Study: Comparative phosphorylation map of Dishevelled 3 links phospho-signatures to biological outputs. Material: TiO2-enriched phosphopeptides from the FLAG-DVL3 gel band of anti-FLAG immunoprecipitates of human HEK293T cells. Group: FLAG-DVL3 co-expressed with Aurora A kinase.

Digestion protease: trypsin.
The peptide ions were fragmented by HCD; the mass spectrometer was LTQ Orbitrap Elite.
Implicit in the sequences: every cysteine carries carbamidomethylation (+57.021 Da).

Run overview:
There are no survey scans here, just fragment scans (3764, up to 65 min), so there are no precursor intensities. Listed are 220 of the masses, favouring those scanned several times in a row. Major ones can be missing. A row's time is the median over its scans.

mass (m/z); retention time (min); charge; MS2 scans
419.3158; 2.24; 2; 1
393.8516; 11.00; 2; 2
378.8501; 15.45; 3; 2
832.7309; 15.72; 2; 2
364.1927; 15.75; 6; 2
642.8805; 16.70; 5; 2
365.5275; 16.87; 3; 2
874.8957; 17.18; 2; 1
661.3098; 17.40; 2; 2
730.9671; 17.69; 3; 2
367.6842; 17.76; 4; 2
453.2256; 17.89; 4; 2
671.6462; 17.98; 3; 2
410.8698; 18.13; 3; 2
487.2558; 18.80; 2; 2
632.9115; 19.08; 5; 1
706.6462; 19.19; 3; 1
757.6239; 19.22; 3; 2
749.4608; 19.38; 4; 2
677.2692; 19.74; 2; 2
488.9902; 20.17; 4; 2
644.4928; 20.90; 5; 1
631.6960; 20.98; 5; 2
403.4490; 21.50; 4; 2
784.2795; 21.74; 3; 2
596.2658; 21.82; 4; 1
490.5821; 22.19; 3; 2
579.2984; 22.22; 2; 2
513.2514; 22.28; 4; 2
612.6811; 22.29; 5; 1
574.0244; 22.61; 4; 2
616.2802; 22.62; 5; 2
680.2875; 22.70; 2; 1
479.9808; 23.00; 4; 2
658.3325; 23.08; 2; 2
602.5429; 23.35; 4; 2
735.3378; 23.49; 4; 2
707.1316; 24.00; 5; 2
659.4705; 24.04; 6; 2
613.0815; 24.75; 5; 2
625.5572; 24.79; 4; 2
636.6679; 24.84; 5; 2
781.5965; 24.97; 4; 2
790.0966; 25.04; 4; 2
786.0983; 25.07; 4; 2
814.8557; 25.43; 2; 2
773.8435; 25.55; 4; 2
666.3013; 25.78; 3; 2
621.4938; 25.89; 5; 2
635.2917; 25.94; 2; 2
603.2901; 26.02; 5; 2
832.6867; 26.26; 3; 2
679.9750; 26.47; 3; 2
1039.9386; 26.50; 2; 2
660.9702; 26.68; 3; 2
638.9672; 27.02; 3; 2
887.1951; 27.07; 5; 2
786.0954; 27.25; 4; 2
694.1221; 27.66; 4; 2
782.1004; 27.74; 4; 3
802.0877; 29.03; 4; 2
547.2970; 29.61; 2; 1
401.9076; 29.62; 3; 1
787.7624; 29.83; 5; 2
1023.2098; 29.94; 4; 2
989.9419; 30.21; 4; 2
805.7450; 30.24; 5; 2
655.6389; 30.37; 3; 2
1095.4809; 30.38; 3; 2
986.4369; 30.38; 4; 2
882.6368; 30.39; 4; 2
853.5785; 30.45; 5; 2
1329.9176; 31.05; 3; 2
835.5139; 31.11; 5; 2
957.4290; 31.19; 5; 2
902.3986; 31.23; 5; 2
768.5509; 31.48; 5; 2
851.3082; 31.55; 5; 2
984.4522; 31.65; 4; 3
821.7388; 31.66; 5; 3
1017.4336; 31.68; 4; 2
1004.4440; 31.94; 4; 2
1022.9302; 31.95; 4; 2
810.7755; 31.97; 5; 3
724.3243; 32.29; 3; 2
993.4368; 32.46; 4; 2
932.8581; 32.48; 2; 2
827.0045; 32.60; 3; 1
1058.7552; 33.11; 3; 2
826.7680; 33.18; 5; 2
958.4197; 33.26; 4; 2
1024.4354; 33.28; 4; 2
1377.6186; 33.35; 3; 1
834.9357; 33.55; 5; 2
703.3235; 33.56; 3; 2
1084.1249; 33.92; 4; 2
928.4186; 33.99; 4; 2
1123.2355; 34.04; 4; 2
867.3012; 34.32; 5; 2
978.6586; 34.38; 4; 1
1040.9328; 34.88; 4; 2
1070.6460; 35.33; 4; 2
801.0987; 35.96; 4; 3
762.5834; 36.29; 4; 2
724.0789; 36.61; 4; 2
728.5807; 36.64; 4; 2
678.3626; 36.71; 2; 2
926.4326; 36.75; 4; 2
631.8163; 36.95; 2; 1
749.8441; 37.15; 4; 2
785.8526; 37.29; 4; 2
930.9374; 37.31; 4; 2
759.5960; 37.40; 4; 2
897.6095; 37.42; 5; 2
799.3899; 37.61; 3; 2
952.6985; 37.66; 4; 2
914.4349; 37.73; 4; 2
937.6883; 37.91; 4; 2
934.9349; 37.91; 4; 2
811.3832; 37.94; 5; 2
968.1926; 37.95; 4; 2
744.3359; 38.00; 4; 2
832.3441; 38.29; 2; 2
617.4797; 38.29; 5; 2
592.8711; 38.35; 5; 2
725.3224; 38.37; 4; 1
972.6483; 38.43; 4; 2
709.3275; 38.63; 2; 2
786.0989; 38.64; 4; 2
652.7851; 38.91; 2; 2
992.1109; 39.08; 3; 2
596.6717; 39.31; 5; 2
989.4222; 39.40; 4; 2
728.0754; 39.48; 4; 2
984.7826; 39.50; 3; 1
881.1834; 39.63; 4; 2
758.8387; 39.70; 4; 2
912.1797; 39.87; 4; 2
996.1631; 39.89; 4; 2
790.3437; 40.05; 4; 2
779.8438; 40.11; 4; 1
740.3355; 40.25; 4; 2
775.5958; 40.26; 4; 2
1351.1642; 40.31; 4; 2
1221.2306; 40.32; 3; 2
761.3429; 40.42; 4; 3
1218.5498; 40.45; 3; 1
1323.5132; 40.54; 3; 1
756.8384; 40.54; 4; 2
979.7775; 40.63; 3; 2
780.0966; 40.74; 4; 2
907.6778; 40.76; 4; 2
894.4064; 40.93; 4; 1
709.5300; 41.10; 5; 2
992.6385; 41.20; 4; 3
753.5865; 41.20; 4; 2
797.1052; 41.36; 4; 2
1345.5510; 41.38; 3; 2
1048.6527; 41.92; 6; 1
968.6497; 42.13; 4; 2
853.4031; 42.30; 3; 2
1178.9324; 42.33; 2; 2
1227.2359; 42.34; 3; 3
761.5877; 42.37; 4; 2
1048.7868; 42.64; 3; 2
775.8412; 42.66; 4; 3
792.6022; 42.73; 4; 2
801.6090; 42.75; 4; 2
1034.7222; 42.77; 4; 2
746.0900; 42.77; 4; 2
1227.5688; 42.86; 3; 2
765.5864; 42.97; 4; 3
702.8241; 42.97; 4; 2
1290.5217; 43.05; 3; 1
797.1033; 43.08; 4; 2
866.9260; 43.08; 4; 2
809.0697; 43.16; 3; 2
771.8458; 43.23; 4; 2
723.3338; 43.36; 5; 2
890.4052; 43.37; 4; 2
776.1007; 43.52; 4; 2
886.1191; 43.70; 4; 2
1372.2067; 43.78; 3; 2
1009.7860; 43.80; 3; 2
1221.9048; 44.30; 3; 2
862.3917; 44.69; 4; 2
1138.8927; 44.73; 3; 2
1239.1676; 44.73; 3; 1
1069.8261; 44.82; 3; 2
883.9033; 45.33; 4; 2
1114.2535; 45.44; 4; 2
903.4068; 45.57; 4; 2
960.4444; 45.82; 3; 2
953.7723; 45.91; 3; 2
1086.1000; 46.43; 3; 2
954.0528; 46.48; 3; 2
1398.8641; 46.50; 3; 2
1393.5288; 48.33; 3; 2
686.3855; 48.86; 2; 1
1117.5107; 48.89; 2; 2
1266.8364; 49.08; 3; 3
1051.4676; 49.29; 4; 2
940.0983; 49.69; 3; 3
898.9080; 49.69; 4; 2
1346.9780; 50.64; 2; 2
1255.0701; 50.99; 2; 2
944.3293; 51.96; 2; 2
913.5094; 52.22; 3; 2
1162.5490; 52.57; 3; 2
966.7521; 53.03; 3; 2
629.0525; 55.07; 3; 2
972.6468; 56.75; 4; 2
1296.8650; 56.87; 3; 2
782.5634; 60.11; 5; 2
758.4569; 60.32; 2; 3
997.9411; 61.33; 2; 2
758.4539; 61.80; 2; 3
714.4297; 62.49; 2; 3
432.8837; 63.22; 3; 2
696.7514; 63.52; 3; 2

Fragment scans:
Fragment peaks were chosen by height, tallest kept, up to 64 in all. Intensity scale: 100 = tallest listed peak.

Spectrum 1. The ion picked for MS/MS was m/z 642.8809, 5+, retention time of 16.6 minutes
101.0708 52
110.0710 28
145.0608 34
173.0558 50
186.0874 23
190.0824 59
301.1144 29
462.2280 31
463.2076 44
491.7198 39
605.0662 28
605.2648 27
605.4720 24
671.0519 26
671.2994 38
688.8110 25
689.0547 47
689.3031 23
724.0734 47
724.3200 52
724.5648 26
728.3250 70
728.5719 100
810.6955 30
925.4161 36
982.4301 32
Peptide: DGQGTAGGHGSGGGQRPGGGHGSGGGQGPGDGHGSGGGK
Confidence: possible, 60%
Other candidates: none
From: Insulin receptor substrate 4 (IRS4, O14654), if the peptide is right
Annotation:
mz,ion
101.0708,Imm-Q
173.0558,b2
463.2076,y11(2+)
491.7198,y12(2+)
925.4161,y11
145.0608,a2
982.4301,y12
462.2280,y6
810.6955,y30(3+)
301.1144,b3
110.0710,Imm-H
186.0874,internal AGG

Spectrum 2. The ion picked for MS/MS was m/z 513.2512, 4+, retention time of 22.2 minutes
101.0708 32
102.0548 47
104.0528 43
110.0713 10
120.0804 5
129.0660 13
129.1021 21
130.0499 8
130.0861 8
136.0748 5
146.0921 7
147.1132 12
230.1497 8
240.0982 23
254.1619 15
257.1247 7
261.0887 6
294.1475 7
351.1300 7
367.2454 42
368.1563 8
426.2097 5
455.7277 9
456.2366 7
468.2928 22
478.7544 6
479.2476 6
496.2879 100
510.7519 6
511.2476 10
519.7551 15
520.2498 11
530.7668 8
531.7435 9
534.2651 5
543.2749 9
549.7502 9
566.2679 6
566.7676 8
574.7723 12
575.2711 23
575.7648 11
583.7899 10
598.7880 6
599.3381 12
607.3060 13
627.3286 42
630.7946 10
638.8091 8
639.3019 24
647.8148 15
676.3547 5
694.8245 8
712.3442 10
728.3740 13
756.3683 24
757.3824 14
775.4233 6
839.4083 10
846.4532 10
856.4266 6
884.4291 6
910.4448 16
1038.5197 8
Peptide: RPLEMEQQQAYRPEM[+15.9949]K
Confidence: confident, 99%
Other candidates: none
From: Heterogeneous nuclear ribonucleoprotein U-like protein 1 (HNRNPUL1, Q9BUJ2)
Annotation:
mz,ion
496.2879,b4
102.0548,Imm-E
104.0528,Imm-M
367.2454,b3
627.3286,b5
101.0708,Imm-Q
756.3683,b6
639.3019,y10-NH3(2+)
575.2711,y9-NH3(2+)
468.2928,a4
129.1021,y1-H2O
910.4448,y7
647.8148,y10(2+)
519.7551,y8(2+)
254.1619,b2
728.3740,a6
147.1132,y1
599.3381,a5
574.7723,y9-H2O(2+)
520.2498,y4
511.2476,y8-NH3(2+)
839.4083,y6
846.4532,y7-CH4SO
712.3442,y11(2+)
583.7899,y9(2+)
455.7277,y7(2+)
543.2749,b13(3+)
230.1497,y2-CH4SO
130.0861,y1-NH3
638.8091,y10-H2O(2+)
257.1247,internal QQ
294.1475,y2
510.7519,y8-H2O(2+)
261.0887,internal EM
884.4291,b7
136.0748,Imm-Y

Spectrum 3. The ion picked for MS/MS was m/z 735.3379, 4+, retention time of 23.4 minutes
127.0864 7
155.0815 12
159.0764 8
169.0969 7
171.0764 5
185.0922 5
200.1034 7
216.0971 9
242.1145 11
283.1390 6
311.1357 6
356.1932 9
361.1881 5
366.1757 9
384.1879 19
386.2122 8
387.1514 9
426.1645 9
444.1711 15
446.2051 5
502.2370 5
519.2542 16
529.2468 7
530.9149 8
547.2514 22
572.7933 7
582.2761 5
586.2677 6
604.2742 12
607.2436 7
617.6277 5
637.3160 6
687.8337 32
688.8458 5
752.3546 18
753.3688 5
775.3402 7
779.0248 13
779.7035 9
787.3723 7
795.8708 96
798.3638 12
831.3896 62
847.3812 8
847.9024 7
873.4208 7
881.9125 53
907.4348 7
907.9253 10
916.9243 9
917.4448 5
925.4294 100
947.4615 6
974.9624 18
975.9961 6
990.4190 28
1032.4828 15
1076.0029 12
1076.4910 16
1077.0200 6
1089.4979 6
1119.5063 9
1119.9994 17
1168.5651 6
Peptide: TGGPAYGPSSDVSTASETESEKREEPNR
Confidence: confident, 99%
Other candidates: none
From: RNA-binding protein FXR2 (FXR2, P51116)
Annotation:
mz,ion
925.4294,y16(2+)
795.8708,y13(2+)
831.3896,y14(2+)
881.9125,y15(2+)
687.8337,y11(2+)
990.4190,b11
547.2514,b6
384.1879,b5
752.3546,y12(2+)
974.9624,y17(2+)
1119.9994,y20(2+) 13C
519.2542,a6
1032.4828,y18(2+)
779.0248,y21(3+)
1076.0029,y19(2+)
155.0815,internal GP
604.2742,b7
242.1145,internal GPS
916.9243,y16-NH3(2+)
1119.5063,y20(2+)
356.1932,a5
366.1757,b5-H2O
216.0971,b3
387.1514,internal PSSD
386.2122,y3
159.0764,b2
530.9149,y13(3+)
169.0969,internal PA
127.0864,internal GP-CO
572.7933,y9(2+)
529.2468,b6-H2O
1089.4979,b12
586.2677,b7-H2O
637.3160,y10(2+)
283.1390,internal GGPA
185.0922,internal PS

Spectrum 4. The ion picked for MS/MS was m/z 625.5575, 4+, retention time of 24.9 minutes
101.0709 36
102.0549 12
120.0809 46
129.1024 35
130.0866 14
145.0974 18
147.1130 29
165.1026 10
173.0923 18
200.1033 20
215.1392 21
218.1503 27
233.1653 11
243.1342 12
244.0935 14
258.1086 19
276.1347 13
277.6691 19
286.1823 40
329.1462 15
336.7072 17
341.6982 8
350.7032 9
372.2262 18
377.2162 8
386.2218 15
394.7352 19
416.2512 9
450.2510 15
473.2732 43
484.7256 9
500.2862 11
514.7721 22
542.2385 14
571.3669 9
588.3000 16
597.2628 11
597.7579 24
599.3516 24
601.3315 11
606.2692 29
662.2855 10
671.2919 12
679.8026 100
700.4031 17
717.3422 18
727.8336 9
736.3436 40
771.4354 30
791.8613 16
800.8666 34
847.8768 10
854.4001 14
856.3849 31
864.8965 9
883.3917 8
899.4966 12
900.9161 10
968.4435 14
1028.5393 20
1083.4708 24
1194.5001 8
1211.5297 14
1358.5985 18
Peptide: KKDQVTAQEIFQDNHEDGPTAK
Confidence: confident, 99%
Other candidates: none
From: X-ray repair cross-complementing protein 5 (XRCC5, P13010)
Annotation:
mz,ion
679.8026,y12(2+)
120.0809,Imm-F
473.2732,y5
736.3436,y13(2+)
101.0709,Imm-Q
129.1024,b2(2+)
800.8666,y14(2+)
856.3849,y15-NH3(2+)
771.4354,b7
147.1130,y1
606.2692,y11(2+)
218.1503,y2
597.7579,y11-NH3(2+)
599.3516,b5
1083.4708,y10
514.7721,b9(2+)
215.1392,internal EI-CO
1028.5393,b9
200.1033,internal AQ
258.1086,internal QE
1358.5985,y12
145.0974,internal TA-CO
717.3422,y7
372.2262,b3
173.0923,internal TA
700.4031,b6
791.8613,y14-H2O(2+)
588.3000,y6
329.1462,internal AQE
386.2218,b7(2+)
450.2510,b8(2+)
130.0866,y1-NH3
244.0935,internal DQ
968.4435,y9
542.2385,y10(2+)
854.4001,y8
1211.5297,y11
276.1347,internal FQ
671.2919,y12-NH3(2+)
102.0549,Imm-E
243.1342,internal EI
899.4966,b8
500.2862,b4
597.2628,y11-H2O(2+)
484.7256,y9(2+)
864.8965,y15(2+)
350.7032,b6(2+)
727.8336,y13-NH3(2+)
416.2512,y4
377.2162,b7-H2O(2+)
341.6982,b6-H2O(2+)
1194.5001,y11-NH3

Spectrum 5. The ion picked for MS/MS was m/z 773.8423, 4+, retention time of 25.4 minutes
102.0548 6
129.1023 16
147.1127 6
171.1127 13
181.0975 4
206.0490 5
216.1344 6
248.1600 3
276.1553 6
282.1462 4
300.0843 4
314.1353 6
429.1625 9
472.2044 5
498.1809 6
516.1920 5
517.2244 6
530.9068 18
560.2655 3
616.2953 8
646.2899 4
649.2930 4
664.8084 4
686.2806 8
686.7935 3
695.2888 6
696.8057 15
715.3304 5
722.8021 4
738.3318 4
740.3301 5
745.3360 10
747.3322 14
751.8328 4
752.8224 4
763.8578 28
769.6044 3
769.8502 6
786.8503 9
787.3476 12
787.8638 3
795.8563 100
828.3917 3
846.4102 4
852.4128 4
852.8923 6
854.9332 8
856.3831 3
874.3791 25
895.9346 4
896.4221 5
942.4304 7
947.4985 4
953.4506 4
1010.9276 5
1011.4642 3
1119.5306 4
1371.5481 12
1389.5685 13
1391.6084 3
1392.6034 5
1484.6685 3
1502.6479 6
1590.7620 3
Peptide: SKEGDVEEPTDDSLPTTGDAGGREPM[+15.9949]EEK
Confidence: confident, 99%
Other candidates: none
From: General transcription factor 3C polypeptide 4 (GTF3C4, Q9UKN8)
Annotation:
mz,ion
795.8563,y15(2+)
763.8578,y15-CH4SO(2+)
874.3791,b8
530.9068,y15(3+)
129.1023,y1-H2O
696.8057,y13(2+)
747.3322,y14(2+)
1389.5685,b13
1371.5481,b13-H2O
787.3476,y15-NH3(2+)
745.3360,b7
429.1625,internal PTDD
786.8503,y15-H2O(2+)
616.2953,b6
686.2806,b13-H2O(2+)
1502.6479,b14
314.1353,internal PTD
147.1127,y1
102.0548,Imm-E
695.2888,b13(2+)
517.2244,b5
276.1553,y2
216.1344,b2
1392.6034,y13
472.2044,internal PTTGD
715.3304,y14-CH4SO(2+)
740.3301,y21(3+)
516.1920,internal PTDDS
738.3318,y14-H2O(2+)
646.2899,y12(2+)
664.8084,y13-CH4SO(2+)
751.8328,b14(2+)
649.2930,y5
560.2655,y10(2+)

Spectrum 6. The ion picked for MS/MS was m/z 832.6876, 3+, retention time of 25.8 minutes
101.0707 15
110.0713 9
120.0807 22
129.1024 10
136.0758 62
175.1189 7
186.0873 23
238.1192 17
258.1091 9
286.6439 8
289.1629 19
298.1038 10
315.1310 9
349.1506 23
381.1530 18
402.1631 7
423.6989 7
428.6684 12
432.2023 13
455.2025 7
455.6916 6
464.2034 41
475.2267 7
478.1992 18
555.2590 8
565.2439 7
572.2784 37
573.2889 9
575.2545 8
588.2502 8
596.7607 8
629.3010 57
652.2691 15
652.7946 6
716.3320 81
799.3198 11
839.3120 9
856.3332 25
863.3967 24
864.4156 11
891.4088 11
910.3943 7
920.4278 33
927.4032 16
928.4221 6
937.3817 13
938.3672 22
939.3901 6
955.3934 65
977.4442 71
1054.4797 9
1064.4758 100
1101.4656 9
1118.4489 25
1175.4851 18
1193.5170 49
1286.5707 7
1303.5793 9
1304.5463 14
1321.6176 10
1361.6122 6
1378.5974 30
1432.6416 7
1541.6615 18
Peptide: QDHPSSM[+15.9949]GVYGQESGGFSGPGENR
Confidence: confident, 98%
Other candidates: none
From: RNA-binding protein EWS (EWSR1, Q01844)
Annotation:
mz,ion
1064.4758,y11
716.3320,y7
977.4442,y10
955.3934,b9
136.0758,Imm-Y
629.3010,y6
1193.5170,y12
572.2784,y5
920.4278,y9
1378.5974,y14
856.3332,b8
1118.4489,b10
863.3967,y8
349.1506,internal YGQ
186.0873,internal GQ
938.3672,b9-NH3
120.0807,Imm-F
289.1629,y2
1541.6615,y15
1175.4851,b11
478.1992,b4
381.1530,b3
238.1192,y4(2+)
927.4032,a9
652.2691,b6
101.0707,a1
1304.5463,y13-NH3
432.2023,y8(2+)
937.3817,b9-H2O
428.6684,b8(2+)
839.3120,b8-NH3
315.1310,internal GQE
258.1091,internal QE
1303.5793,y13-H2O
110.0713,Imm-H
555.2590,y5-NH3
286.6439,y5(2+)
588.2502,b11(2+)
423.6989,y8-NH3(2+)
175.1189,y1
402.1631,internal GQES
475.2267,y4
565.2439,b5

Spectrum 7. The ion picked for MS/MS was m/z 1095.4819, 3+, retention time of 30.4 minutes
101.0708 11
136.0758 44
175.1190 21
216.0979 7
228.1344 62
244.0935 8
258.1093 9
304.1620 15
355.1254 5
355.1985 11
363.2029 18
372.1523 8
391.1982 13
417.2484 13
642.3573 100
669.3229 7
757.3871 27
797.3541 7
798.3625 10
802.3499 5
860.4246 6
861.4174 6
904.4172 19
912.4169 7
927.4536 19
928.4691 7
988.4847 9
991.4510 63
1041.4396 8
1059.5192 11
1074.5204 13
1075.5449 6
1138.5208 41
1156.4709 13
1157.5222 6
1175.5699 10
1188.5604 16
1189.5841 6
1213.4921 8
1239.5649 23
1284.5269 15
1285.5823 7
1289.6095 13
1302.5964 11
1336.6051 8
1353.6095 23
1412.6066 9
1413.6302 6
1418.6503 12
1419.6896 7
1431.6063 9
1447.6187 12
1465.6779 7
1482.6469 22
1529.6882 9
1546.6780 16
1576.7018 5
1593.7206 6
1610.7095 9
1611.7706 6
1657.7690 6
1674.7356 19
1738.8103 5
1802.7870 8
Peptide: AGVYPEKDQAENEDGAQENTFSM[+15.9949]DPQLER
Confidence: confident, 99%
Other candidates: none
From: Dynamin-2 (DNM2, P50570)
Annotation:
mz,ion
642.3573,y5
991.4510,y8
228.1344,b3
136.0758,Imm-Y
1138.5208,y9
757.3871,y6
1239.5649,y10
1353.6095,y11
1482.6469,y12
175.1190,y1
904.4172,y7
1674.7356,b16
927.4536,y8-CH4SO
363.2029,a4
1546.6780,b14
1188.5604,b11
304.1620,y2
391.1982,b4
1289.6095,y11-CH4SO
417.2484,y3
1074.5204,y9-CH4SO
1418.6503,y12-CH4SO
1447.6187,y25(2+)
1059.5192,b10
101.0708,a2
1302.5964,b12
355.1985,internal PEK
1175.5699,y10-CH4SO
1610.7095,y13
988.4847,b9
258.1093,internal QE
244.0935,internal DQ
1802.7870,b17
372.1523,internal QEN
1336.6051,y11-NH3
797.3541,y13-NH3(2+)
216.0979,internal NT
1285.5823,b12-NH3
669.3229,internal PEKDQA
1413.6302,b13-H2O
860.4246,b8
802.3499,b15(2+)

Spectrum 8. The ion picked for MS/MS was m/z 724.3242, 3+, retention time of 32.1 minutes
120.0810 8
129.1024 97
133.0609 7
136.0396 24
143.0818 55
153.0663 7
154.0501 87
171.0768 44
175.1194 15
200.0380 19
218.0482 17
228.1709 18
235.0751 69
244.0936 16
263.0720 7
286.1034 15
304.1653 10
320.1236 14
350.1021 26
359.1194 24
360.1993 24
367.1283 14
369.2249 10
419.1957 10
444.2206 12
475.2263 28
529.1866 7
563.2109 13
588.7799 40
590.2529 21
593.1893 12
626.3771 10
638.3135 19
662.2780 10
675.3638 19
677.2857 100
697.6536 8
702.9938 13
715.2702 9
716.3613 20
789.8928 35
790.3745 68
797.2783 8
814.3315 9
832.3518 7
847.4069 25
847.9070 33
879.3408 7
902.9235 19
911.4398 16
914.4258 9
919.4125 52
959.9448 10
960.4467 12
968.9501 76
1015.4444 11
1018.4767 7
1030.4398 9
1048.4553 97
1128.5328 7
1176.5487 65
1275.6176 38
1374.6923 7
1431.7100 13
Peptide: SM[+15.9949]DQDFGVVKEEISDDNAR
Confidence: confident, 99%
Other candidates: none
From: Segment polarity protein dishevelled homolog DVL-2 (DVL2, O14641)
Annotation:
mz,ion
677.2857,y6
1048.4553,y9
968.9501,y17(2+)
235.0751,b2
790.3745,y7
1176.5487,y10
919.4125,y8
171.0768,b2-CH4SO
588.7799,y10(2+)
1275.6176,y11
789.8928,y14(2+)
847.9070,y15(2+) 13C
475.2263,y4
350.1021,b3
847.4069,y15(2+)
360.1993,y3
359.1194,internal DQD
590.2529,y5
716.3613,y13(2+)
902.9235,y16-NH3(2+)
638.3135,y11(2+)
228.1709,internal VK
244.0936,internal DQ
911.4398,y16(2+)
286.1034,b3-CH4SO
175.1194,y1
320.1236,internal DFG
1431.7100,y13
702.9938,precursor-CH4SO(3+)
960.4467,y17-H2O(2+) 13C
593.1893,b5
419.1957,internal DFGV
304.1653,internal FGV
959.9448,y17-H2O(2+)
1030.4398,y9-H2O
120.0810,Imm-F
797.2783,b7
529.1866,b5-CH4SO
1374.6923,y12
832.3518,b8-CH4SO
263.0720,internal M[+15.9949]D

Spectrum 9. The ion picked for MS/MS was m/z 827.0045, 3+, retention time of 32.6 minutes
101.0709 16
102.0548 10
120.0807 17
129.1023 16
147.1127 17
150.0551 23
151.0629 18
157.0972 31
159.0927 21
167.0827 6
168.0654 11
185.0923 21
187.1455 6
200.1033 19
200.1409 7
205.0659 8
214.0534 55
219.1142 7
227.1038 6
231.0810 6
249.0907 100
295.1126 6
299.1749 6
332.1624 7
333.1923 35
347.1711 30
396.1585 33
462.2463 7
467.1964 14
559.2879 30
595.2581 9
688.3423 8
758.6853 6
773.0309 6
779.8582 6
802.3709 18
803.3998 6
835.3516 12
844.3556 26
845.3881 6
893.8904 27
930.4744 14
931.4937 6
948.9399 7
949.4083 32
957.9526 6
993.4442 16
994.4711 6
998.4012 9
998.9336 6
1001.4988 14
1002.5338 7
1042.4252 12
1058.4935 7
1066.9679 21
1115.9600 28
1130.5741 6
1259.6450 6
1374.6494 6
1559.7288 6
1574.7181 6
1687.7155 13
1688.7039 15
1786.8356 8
Peptide: TM[+15.9949]FAQVES[+79.9663]DDEEAKNEPEWK
Confidence: confident, 99%
Other candidates: none
From: WD repeat-containing protein 70 (WDR70, Q9NW82)
Annotation:
mz,ion
249.0907,b2
333.1923,y2
396.1585,b3
559.2879,y4
347.1711,internal FAQ
1115.9600,y18(2+)
893.8904,y15-H3PO4(2+)
844.3556,y14-H3PO4(2+)
1066.9679,y18-H3PO4(2+)
185.0923,b2-CH4SO
159.0927,Imm-W
200.1033,internal AQ
802.3709,y6
120.0807,Imm-F
147.1127,y1
129.1023,y1-H2O
993.4442,y17-H3PO4(2+)
101.0709,Imm-Q
930.4744,y7
1001.4988,y8
467.1964,b4
1687.7155,y14-H3PO4
1042.4252,y17(2+)
102.0548,Imm-E
595.2581,b5
998.4012,y16-NH3(2+)
688.3423,y5
200.1409,internal AK
219.1142,internal FA
332.1624,b3-CH4SO
227.1038,internal EP
295.1126,internal M[+15.9949]F
231.0810,b2-H2O

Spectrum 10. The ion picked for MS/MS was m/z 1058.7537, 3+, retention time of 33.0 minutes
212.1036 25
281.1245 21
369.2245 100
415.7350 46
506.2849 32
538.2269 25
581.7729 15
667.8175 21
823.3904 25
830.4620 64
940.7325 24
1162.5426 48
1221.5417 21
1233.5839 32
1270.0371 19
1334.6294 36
Peptide: AGEPNS[+79.9663]PDAEEANS[+79.9663]PDVTAGCDPAGVHPPR
Confidence: probable, 90%
Other candidates: none
From: RNA cytosine C(5)-methyltransferase NSUN2 (NSUN2, Q08J23)
Annotation:
mz,ion
369.2245,y3
830.4620,y8
1162.5426,y11
415.7350,y8(2+)
1334.6294,y13
506.2849,y4
1233.5839,y12
212.1036,internal PN
823.3904,y16(2+)
538.2269,b6-H3PO4
667.8175,y13(2+)
1270.0371,y24(2+)
581.7729,y11(2+)

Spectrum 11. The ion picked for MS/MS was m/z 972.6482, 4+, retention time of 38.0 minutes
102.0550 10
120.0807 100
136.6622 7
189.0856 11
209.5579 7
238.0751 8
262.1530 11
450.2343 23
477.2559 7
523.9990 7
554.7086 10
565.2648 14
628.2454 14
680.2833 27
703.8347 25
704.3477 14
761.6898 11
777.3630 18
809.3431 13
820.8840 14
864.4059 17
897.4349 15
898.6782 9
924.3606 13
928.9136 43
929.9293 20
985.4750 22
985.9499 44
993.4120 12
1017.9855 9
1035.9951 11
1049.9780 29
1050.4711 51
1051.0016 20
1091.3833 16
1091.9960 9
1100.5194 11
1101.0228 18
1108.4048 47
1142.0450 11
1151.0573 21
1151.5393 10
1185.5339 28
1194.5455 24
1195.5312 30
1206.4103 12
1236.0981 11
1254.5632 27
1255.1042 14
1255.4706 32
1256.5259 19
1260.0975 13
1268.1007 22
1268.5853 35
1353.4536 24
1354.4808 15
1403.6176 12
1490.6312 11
Peptide: RREPGGYDSSSTLM[+15.9949]SSELETTSFFDS[+79.9663]DEDDSTSR
Confidence: probable, 90%
Other candidates: none
From: Segment polarity protein dishevelled homolog DVL-3 (DVL3, Q92997)
Annotation:
mz,ion
120.0807,Imm-F
1050.4711,b19(2+) 13C
1108.4048,y10-H3PO4
928.9136,b17(2+)
1255.4706,y11-H3PO4
1049.9780,b19(2+)
1185.5339,b22-H2O(2+)
680.2833,y6
703.8347,b13(2+)
1353.4536,y11
1194.5455,b22(2+)
450.2343,y4
1268.1007,b23(2+)
985.4750,b18(2+)
1101.0228,b20(2+) 13C
777.3630,b14(2+)
864.4059,b16(2+)
820.8840,b15(2+)
565.2648,y5
628.2454,y11-H3PO4(2+)
809.3431,y7
924.3606,y8
1206.4103,y10
1100.5194,b20(2+)
262.1530,y2
554.7086,y10-H3PO4(2+)
102.0550,Imm-E
1091.9960,b20-NH3(2+)

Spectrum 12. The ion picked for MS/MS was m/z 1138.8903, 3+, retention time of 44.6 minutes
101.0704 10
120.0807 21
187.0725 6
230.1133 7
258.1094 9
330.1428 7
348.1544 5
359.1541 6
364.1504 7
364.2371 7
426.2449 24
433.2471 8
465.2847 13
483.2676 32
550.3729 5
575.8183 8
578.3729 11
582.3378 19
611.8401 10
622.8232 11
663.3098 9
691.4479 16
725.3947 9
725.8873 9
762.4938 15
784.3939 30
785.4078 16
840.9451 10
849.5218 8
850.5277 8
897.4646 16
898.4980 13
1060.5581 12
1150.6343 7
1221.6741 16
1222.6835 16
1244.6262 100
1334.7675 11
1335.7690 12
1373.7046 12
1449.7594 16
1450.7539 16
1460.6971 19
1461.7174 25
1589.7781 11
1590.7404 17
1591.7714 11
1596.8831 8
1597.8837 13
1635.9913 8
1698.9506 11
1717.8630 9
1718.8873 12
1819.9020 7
Peptide: ILHTLLASGEDALDFTQESEPSYISDVGPPGR
Confidence: confident, 99%
Other candidates: none
From: Nuclear pore complex protein Nup93 (NUP93, Q8N1F7)
Annotation:
mz,ion
1244.6262,y12
483.2676,y5
784.3939,y8
426.2449,y4
120.0807,Imm-F
1460.6971,y14
582.3378,y6
1450.7539,b14 13C
897.4646,y9
1449.7594,b14
691.4479,b6
762.4938,b7
465.2847,b4
1060.5581,y10
578.3729,b5
622.8232,y12(2+)
101.0704,Imm-Q
725.3947,b14(2+)
258.1094,internal QE
575.8183,b11(2+)
850.5277,b8 13C
849.5218,b8
364.1504,internal DFT
230.1133,internal TQ
364.2371,b3
187.0725,internal GE
550.3729,a5
348.1544,internal PSY

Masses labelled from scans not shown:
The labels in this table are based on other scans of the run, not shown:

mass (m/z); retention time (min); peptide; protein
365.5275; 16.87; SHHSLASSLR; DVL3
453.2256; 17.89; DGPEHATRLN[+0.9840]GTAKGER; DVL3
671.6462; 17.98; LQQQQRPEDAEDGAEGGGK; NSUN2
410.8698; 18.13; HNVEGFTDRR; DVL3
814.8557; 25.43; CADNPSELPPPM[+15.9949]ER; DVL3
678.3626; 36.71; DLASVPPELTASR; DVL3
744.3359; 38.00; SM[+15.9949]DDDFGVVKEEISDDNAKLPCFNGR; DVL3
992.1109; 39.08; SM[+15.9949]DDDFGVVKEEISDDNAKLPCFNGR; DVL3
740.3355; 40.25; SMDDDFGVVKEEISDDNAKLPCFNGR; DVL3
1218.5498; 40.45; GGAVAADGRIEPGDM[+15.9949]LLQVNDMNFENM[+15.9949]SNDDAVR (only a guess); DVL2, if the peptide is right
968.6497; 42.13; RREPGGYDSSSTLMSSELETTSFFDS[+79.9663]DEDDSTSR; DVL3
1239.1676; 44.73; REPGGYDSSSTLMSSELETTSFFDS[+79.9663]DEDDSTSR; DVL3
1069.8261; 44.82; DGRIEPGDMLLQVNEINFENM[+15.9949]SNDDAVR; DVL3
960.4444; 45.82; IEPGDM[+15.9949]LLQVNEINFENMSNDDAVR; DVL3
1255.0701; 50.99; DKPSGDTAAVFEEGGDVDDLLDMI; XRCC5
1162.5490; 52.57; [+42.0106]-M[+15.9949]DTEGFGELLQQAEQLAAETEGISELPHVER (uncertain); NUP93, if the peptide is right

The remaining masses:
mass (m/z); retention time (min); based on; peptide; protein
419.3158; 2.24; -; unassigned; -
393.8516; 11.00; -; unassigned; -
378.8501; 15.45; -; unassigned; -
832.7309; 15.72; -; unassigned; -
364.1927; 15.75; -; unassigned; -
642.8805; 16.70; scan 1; DGQGTAGGHGSGGGQRPGGGHGSGGGQGPGDGHGSGGGK (uncertain); IRS4, if the peptide is right
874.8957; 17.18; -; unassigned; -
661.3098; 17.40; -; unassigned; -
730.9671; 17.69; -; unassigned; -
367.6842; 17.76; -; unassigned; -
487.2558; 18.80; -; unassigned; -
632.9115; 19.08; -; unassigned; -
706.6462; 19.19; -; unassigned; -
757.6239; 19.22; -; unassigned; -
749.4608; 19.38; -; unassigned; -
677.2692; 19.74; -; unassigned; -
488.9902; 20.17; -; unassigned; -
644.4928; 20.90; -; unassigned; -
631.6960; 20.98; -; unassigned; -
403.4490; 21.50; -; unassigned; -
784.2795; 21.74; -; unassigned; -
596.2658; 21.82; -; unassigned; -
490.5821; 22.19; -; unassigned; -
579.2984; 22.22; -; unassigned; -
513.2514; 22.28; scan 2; RPLEMEQQQAYRPEM[+15.9949]K; HNRNPUL1
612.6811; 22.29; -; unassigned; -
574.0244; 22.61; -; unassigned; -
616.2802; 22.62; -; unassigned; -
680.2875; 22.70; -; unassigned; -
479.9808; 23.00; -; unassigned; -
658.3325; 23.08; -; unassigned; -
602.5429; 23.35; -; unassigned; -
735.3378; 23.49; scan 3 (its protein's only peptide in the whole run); TGGPAYGPSSDVSTASETESEKREEPNR; FXR2 (rests on one peptide)
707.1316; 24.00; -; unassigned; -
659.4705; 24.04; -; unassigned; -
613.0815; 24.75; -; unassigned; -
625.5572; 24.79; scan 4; KKDQVTAQEIFQDNHEDGPTAK; XRCC5
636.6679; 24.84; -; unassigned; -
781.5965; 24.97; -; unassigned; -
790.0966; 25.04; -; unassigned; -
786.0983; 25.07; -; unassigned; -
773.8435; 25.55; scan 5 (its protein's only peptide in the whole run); SKEGDVEEPTDDSLPTTGDAGGREPM[+15.9949]EEK; GTF3C4 (rests on one peptide)
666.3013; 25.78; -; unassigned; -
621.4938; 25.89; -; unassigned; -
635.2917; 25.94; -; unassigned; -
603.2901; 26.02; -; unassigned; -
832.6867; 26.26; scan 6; QDHPSSM[+15.9949]GVYGQESGGFSGPGENR; EWSR1
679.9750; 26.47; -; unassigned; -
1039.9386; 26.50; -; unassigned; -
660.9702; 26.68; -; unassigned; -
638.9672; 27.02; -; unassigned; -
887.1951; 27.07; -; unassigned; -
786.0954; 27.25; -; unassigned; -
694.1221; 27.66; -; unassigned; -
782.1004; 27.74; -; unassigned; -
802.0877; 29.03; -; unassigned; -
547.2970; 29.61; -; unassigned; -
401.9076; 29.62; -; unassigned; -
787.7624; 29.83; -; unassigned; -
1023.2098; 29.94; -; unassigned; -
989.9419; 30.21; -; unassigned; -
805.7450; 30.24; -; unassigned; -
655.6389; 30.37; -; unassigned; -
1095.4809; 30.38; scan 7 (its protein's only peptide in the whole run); AGVYPEKDQAENEDGAQENTFSM[+15.9949]DPQLER; DNM2 (rests on one peptide)
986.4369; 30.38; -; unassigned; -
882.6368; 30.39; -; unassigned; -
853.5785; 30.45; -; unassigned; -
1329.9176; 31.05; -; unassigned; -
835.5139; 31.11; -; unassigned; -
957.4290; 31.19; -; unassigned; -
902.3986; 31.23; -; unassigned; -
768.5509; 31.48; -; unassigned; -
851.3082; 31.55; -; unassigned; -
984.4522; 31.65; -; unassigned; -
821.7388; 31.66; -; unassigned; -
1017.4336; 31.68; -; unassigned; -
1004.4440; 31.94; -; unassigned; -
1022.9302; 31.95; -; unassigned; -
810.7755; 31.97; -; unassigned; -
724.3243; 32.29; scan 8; SM[+15.9949]DQDFGVVKEEISDDNAR; DVL2
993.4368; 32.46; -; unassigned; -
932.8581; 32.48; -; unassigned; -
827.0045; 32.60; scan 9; TM[+15.9949]FAQVES[+79.9663]DDEEAKNEPEWK; WDR70
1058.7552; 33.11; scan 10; AGEPNS[+79.9663]PDAEEANS[+79.9663]PDVTAGCDPAGVHPPR; NSUN2
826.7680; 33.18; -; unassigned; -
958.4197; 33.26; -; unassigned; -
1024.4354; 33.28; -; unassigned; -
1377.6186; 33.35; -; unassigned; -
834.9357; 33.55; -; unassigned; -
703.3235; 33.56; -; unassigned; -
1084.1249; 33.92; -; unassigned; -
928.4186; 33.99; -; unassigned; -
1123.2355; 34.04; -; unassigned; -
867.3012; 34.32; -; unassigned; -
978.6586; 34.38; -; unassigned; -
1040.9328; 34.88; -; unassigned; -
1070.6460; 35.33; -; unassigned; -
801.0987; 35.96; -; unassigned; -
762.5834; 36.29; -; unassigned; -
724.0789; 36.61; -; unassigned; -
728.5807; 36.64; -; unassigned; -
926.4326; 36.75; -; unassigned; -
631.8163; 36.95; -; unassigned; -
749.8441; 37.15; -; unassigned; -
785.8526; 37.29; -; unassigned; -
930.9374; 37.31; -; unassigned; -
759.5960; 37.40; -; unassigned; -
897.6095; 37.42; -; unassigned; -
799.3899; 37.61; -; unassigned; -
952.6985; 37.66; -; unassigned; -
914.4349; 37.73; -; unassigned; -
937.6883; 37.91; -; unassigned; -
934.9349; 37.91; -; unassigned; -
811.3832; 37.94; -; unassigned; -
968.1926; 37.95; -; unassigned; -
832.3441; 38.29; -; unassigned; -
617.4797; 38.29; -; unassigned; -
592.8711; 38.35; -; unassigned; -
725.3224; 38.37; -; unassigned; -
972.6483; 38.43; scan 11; RREPGGYDSSSTLM[+15.9949]SSELETTSFFDS[+79.9663]DEDDSTSR; DVL3
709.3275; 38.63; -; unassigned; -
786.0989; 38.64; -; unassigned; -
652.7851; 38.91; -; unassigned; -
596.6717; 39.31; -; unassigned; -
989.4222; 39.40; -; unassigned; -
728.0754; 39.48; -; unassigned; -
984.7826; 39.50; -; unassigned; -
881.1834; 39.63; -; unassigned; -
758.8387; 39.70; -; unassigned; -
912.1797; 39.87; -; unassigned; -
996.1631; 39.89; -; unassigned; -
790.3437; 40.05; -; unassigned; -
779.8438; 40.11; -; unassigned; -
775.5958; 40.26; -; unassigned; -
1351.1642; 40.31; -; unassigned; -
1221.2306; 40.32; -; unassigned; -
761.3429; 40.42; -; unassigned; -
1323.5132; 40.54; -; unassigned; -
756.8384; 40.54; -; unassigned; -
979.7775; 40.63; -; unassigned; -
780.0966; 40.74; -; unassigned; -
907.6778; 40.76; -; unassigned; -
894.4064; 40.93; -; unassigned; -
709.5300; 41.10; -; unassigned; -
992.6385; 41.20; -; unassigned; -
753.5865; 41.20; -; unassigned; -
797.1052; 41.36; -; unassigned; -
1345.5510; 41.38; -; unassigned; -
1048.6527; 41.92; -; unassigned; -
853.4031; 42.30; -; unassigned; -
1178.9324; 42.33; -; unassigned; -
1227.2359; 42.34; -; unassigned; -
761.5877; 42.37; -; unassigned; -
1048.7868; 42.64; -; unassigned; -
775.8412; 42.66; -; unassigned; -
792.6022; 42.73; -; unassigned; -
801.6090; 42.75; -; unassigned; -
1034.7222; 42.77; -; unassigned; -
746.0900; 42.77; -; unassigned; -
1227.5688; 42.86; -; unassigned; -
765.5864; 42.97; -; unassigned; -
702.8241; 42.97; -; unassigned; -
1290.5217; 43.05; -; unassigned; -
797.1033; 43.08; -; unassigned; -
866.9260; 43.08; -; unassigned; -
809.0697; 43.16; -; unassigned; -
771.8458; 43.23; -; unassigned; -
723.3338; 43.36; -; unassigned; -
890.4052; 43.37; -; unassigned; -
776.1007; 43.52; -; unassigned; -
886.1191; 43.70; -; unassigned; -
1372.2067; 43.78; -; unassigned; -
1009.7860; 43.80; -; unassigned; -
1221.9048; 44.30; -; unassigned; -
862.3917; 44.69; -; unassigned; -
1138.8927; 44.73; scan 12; ILHTLLASGEDALDFTQESEPSYISDVGPPGR; NUP93
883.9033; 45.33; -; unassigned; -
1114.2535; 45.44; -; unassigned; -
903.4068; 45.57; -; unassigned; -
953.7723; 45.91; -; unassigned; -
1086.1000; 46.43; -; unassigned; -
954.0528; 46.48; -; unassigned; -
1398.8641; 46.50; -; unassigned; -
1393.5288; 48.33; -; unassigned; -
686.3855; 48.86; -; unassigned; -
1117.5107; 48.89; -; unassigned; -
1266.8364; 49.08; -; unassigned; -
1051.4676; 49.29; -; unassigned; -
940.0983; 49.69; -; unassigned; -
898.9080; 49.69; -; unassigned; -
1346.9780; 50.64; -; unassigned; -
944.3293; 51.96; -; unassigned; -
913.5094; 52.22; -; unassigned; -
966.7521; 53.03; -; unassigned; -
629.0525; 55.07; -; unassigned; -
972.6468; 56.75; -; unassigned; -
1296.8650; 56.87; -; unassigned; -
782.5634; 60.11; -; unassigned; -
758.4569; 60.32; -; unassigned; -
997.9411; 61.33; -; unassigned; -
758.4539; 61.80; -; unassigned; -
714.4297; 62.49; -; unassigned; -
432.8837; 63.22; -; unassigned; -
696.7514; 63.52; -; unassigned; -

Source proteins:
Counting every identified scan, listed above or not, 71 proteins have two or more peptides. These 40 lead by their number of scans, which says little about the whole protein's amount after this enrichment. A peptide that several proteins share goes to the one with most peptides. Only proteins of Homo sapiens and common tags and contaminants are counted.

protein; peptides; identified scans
Segment polarity protein dishevelled homolog DVL-3 (DVL3, Q92997); 70; 193
Heat shock protein HSP 90-beta (HSP90AB1, P08238); 26; 29
Heterogeneous nuclear ribonucleoprotein U-like protein 1 (HNRNPUL1, Q9BUJ2); 16; 21
Segment polarity protein dishevelled homolog DVL-2 (DVL2, O14641); 10; 13
X-ray repair cross-complementing protein 5 (XRCC5, P13010); 9; 13
Nucleolar RNA helicase 2 (DDX21, Q9NR30); 9; 12
Heat shock protein HSP 90-alpha (HSP90AA1, P07900); 9; 9
RNA cytosine C(5)-methyltransferase NSUN2 (NSUN2, Q08J23); 6; 9
Dixin (DIXDC1, Q155Q3); 6; 9
RNA-binding protein EWS (EWSR1, Q01844); 5; 9
N-alpha-acetyltransferase 15, NatA auxiliary subunit (NAA15, Q9BXJ9); 6; 8
Keratin, type I cytoskeletal 9 (KRT9, P35527), a common contaminant; 7; 7
Nucleolin (NCL, P19338); 7; 7
Keratin, type II cytoskeletal 1 (KRT1, P04264), a common contaminant; 6; 6
DnaJ homolog subfamily C member 10 (DNAJC10, Q8IXB1); 5; 5
WD repeat-containing protein 70 (WDR70, Q9NW82); 4; 5
ATP-dependent RNA helicase DDX1 (DDX1, Q92499); 3; 5
FACT complex subunit SSRP1 (SSRP1, Q08945); 3; 5
Transducin-like enhancer protein 3 (TLE3, Q04726); 4; 4
Calnexin (CANX, P27824); 4; 4
Endoplasmin (HSP90B1, P14625); 4; 4
General transcription and DNA repair factor IIH helicase/translocase subunit XPB (ERCC3, P19447); 4; 4
Keratin, type I cytoskeletal 10 (KRT10, P13645), a common contaminant; 4; 4
DNA replication licensing factor MCM4 (MCM4, P33991); 4; 4
Chymotrypsinogen A (P00766, Bos taurus), a common contaminant; 4; 4
SRSF protein kinase 1 (SRPK1, Q96SB4); 3; 4
A-kinase anchor protein 8-like (AKAP8L, Q9ULX6); 3; 3
Interleukin enhancer-binding factor 3 (ILF3, Q12906); 3; 3
Zinc phosphodiesterase ELAC protein 2 (ELAC2, Q9BQ52); 3; 3
Coatomer subunit gamma-1 (COPG1, Q9Y678); 3; 3
Exportin-2 (CSE1L, P55060); 3; 3
Elongation factor 2 (EEF2, P13639); 3; 3
Insulin receptor substrate 4 (IRS4, O14654); 3; 3
Splicing factor, proline- and glutamine-rich (SFPQ, P23246); 3; 3
Coatomer subunit beta (COPB1, P53618); 3; 3
DNA ligase 3 (LIG3, P49916); 3; 3
DNA replication licensing factor MCM5 (MCM5, P33992); 3; 3
Isoform 2 of Phosphatidylinositol 4-kinase beta (PI4KB, Q9UBF8-2); 3; 3
Small ubiquitin-related modifier 1 (SUMO1, P63165); 2; 3
Nuclear pore complex protein Nup93 (NUP93, Q8N1F7); 2; 3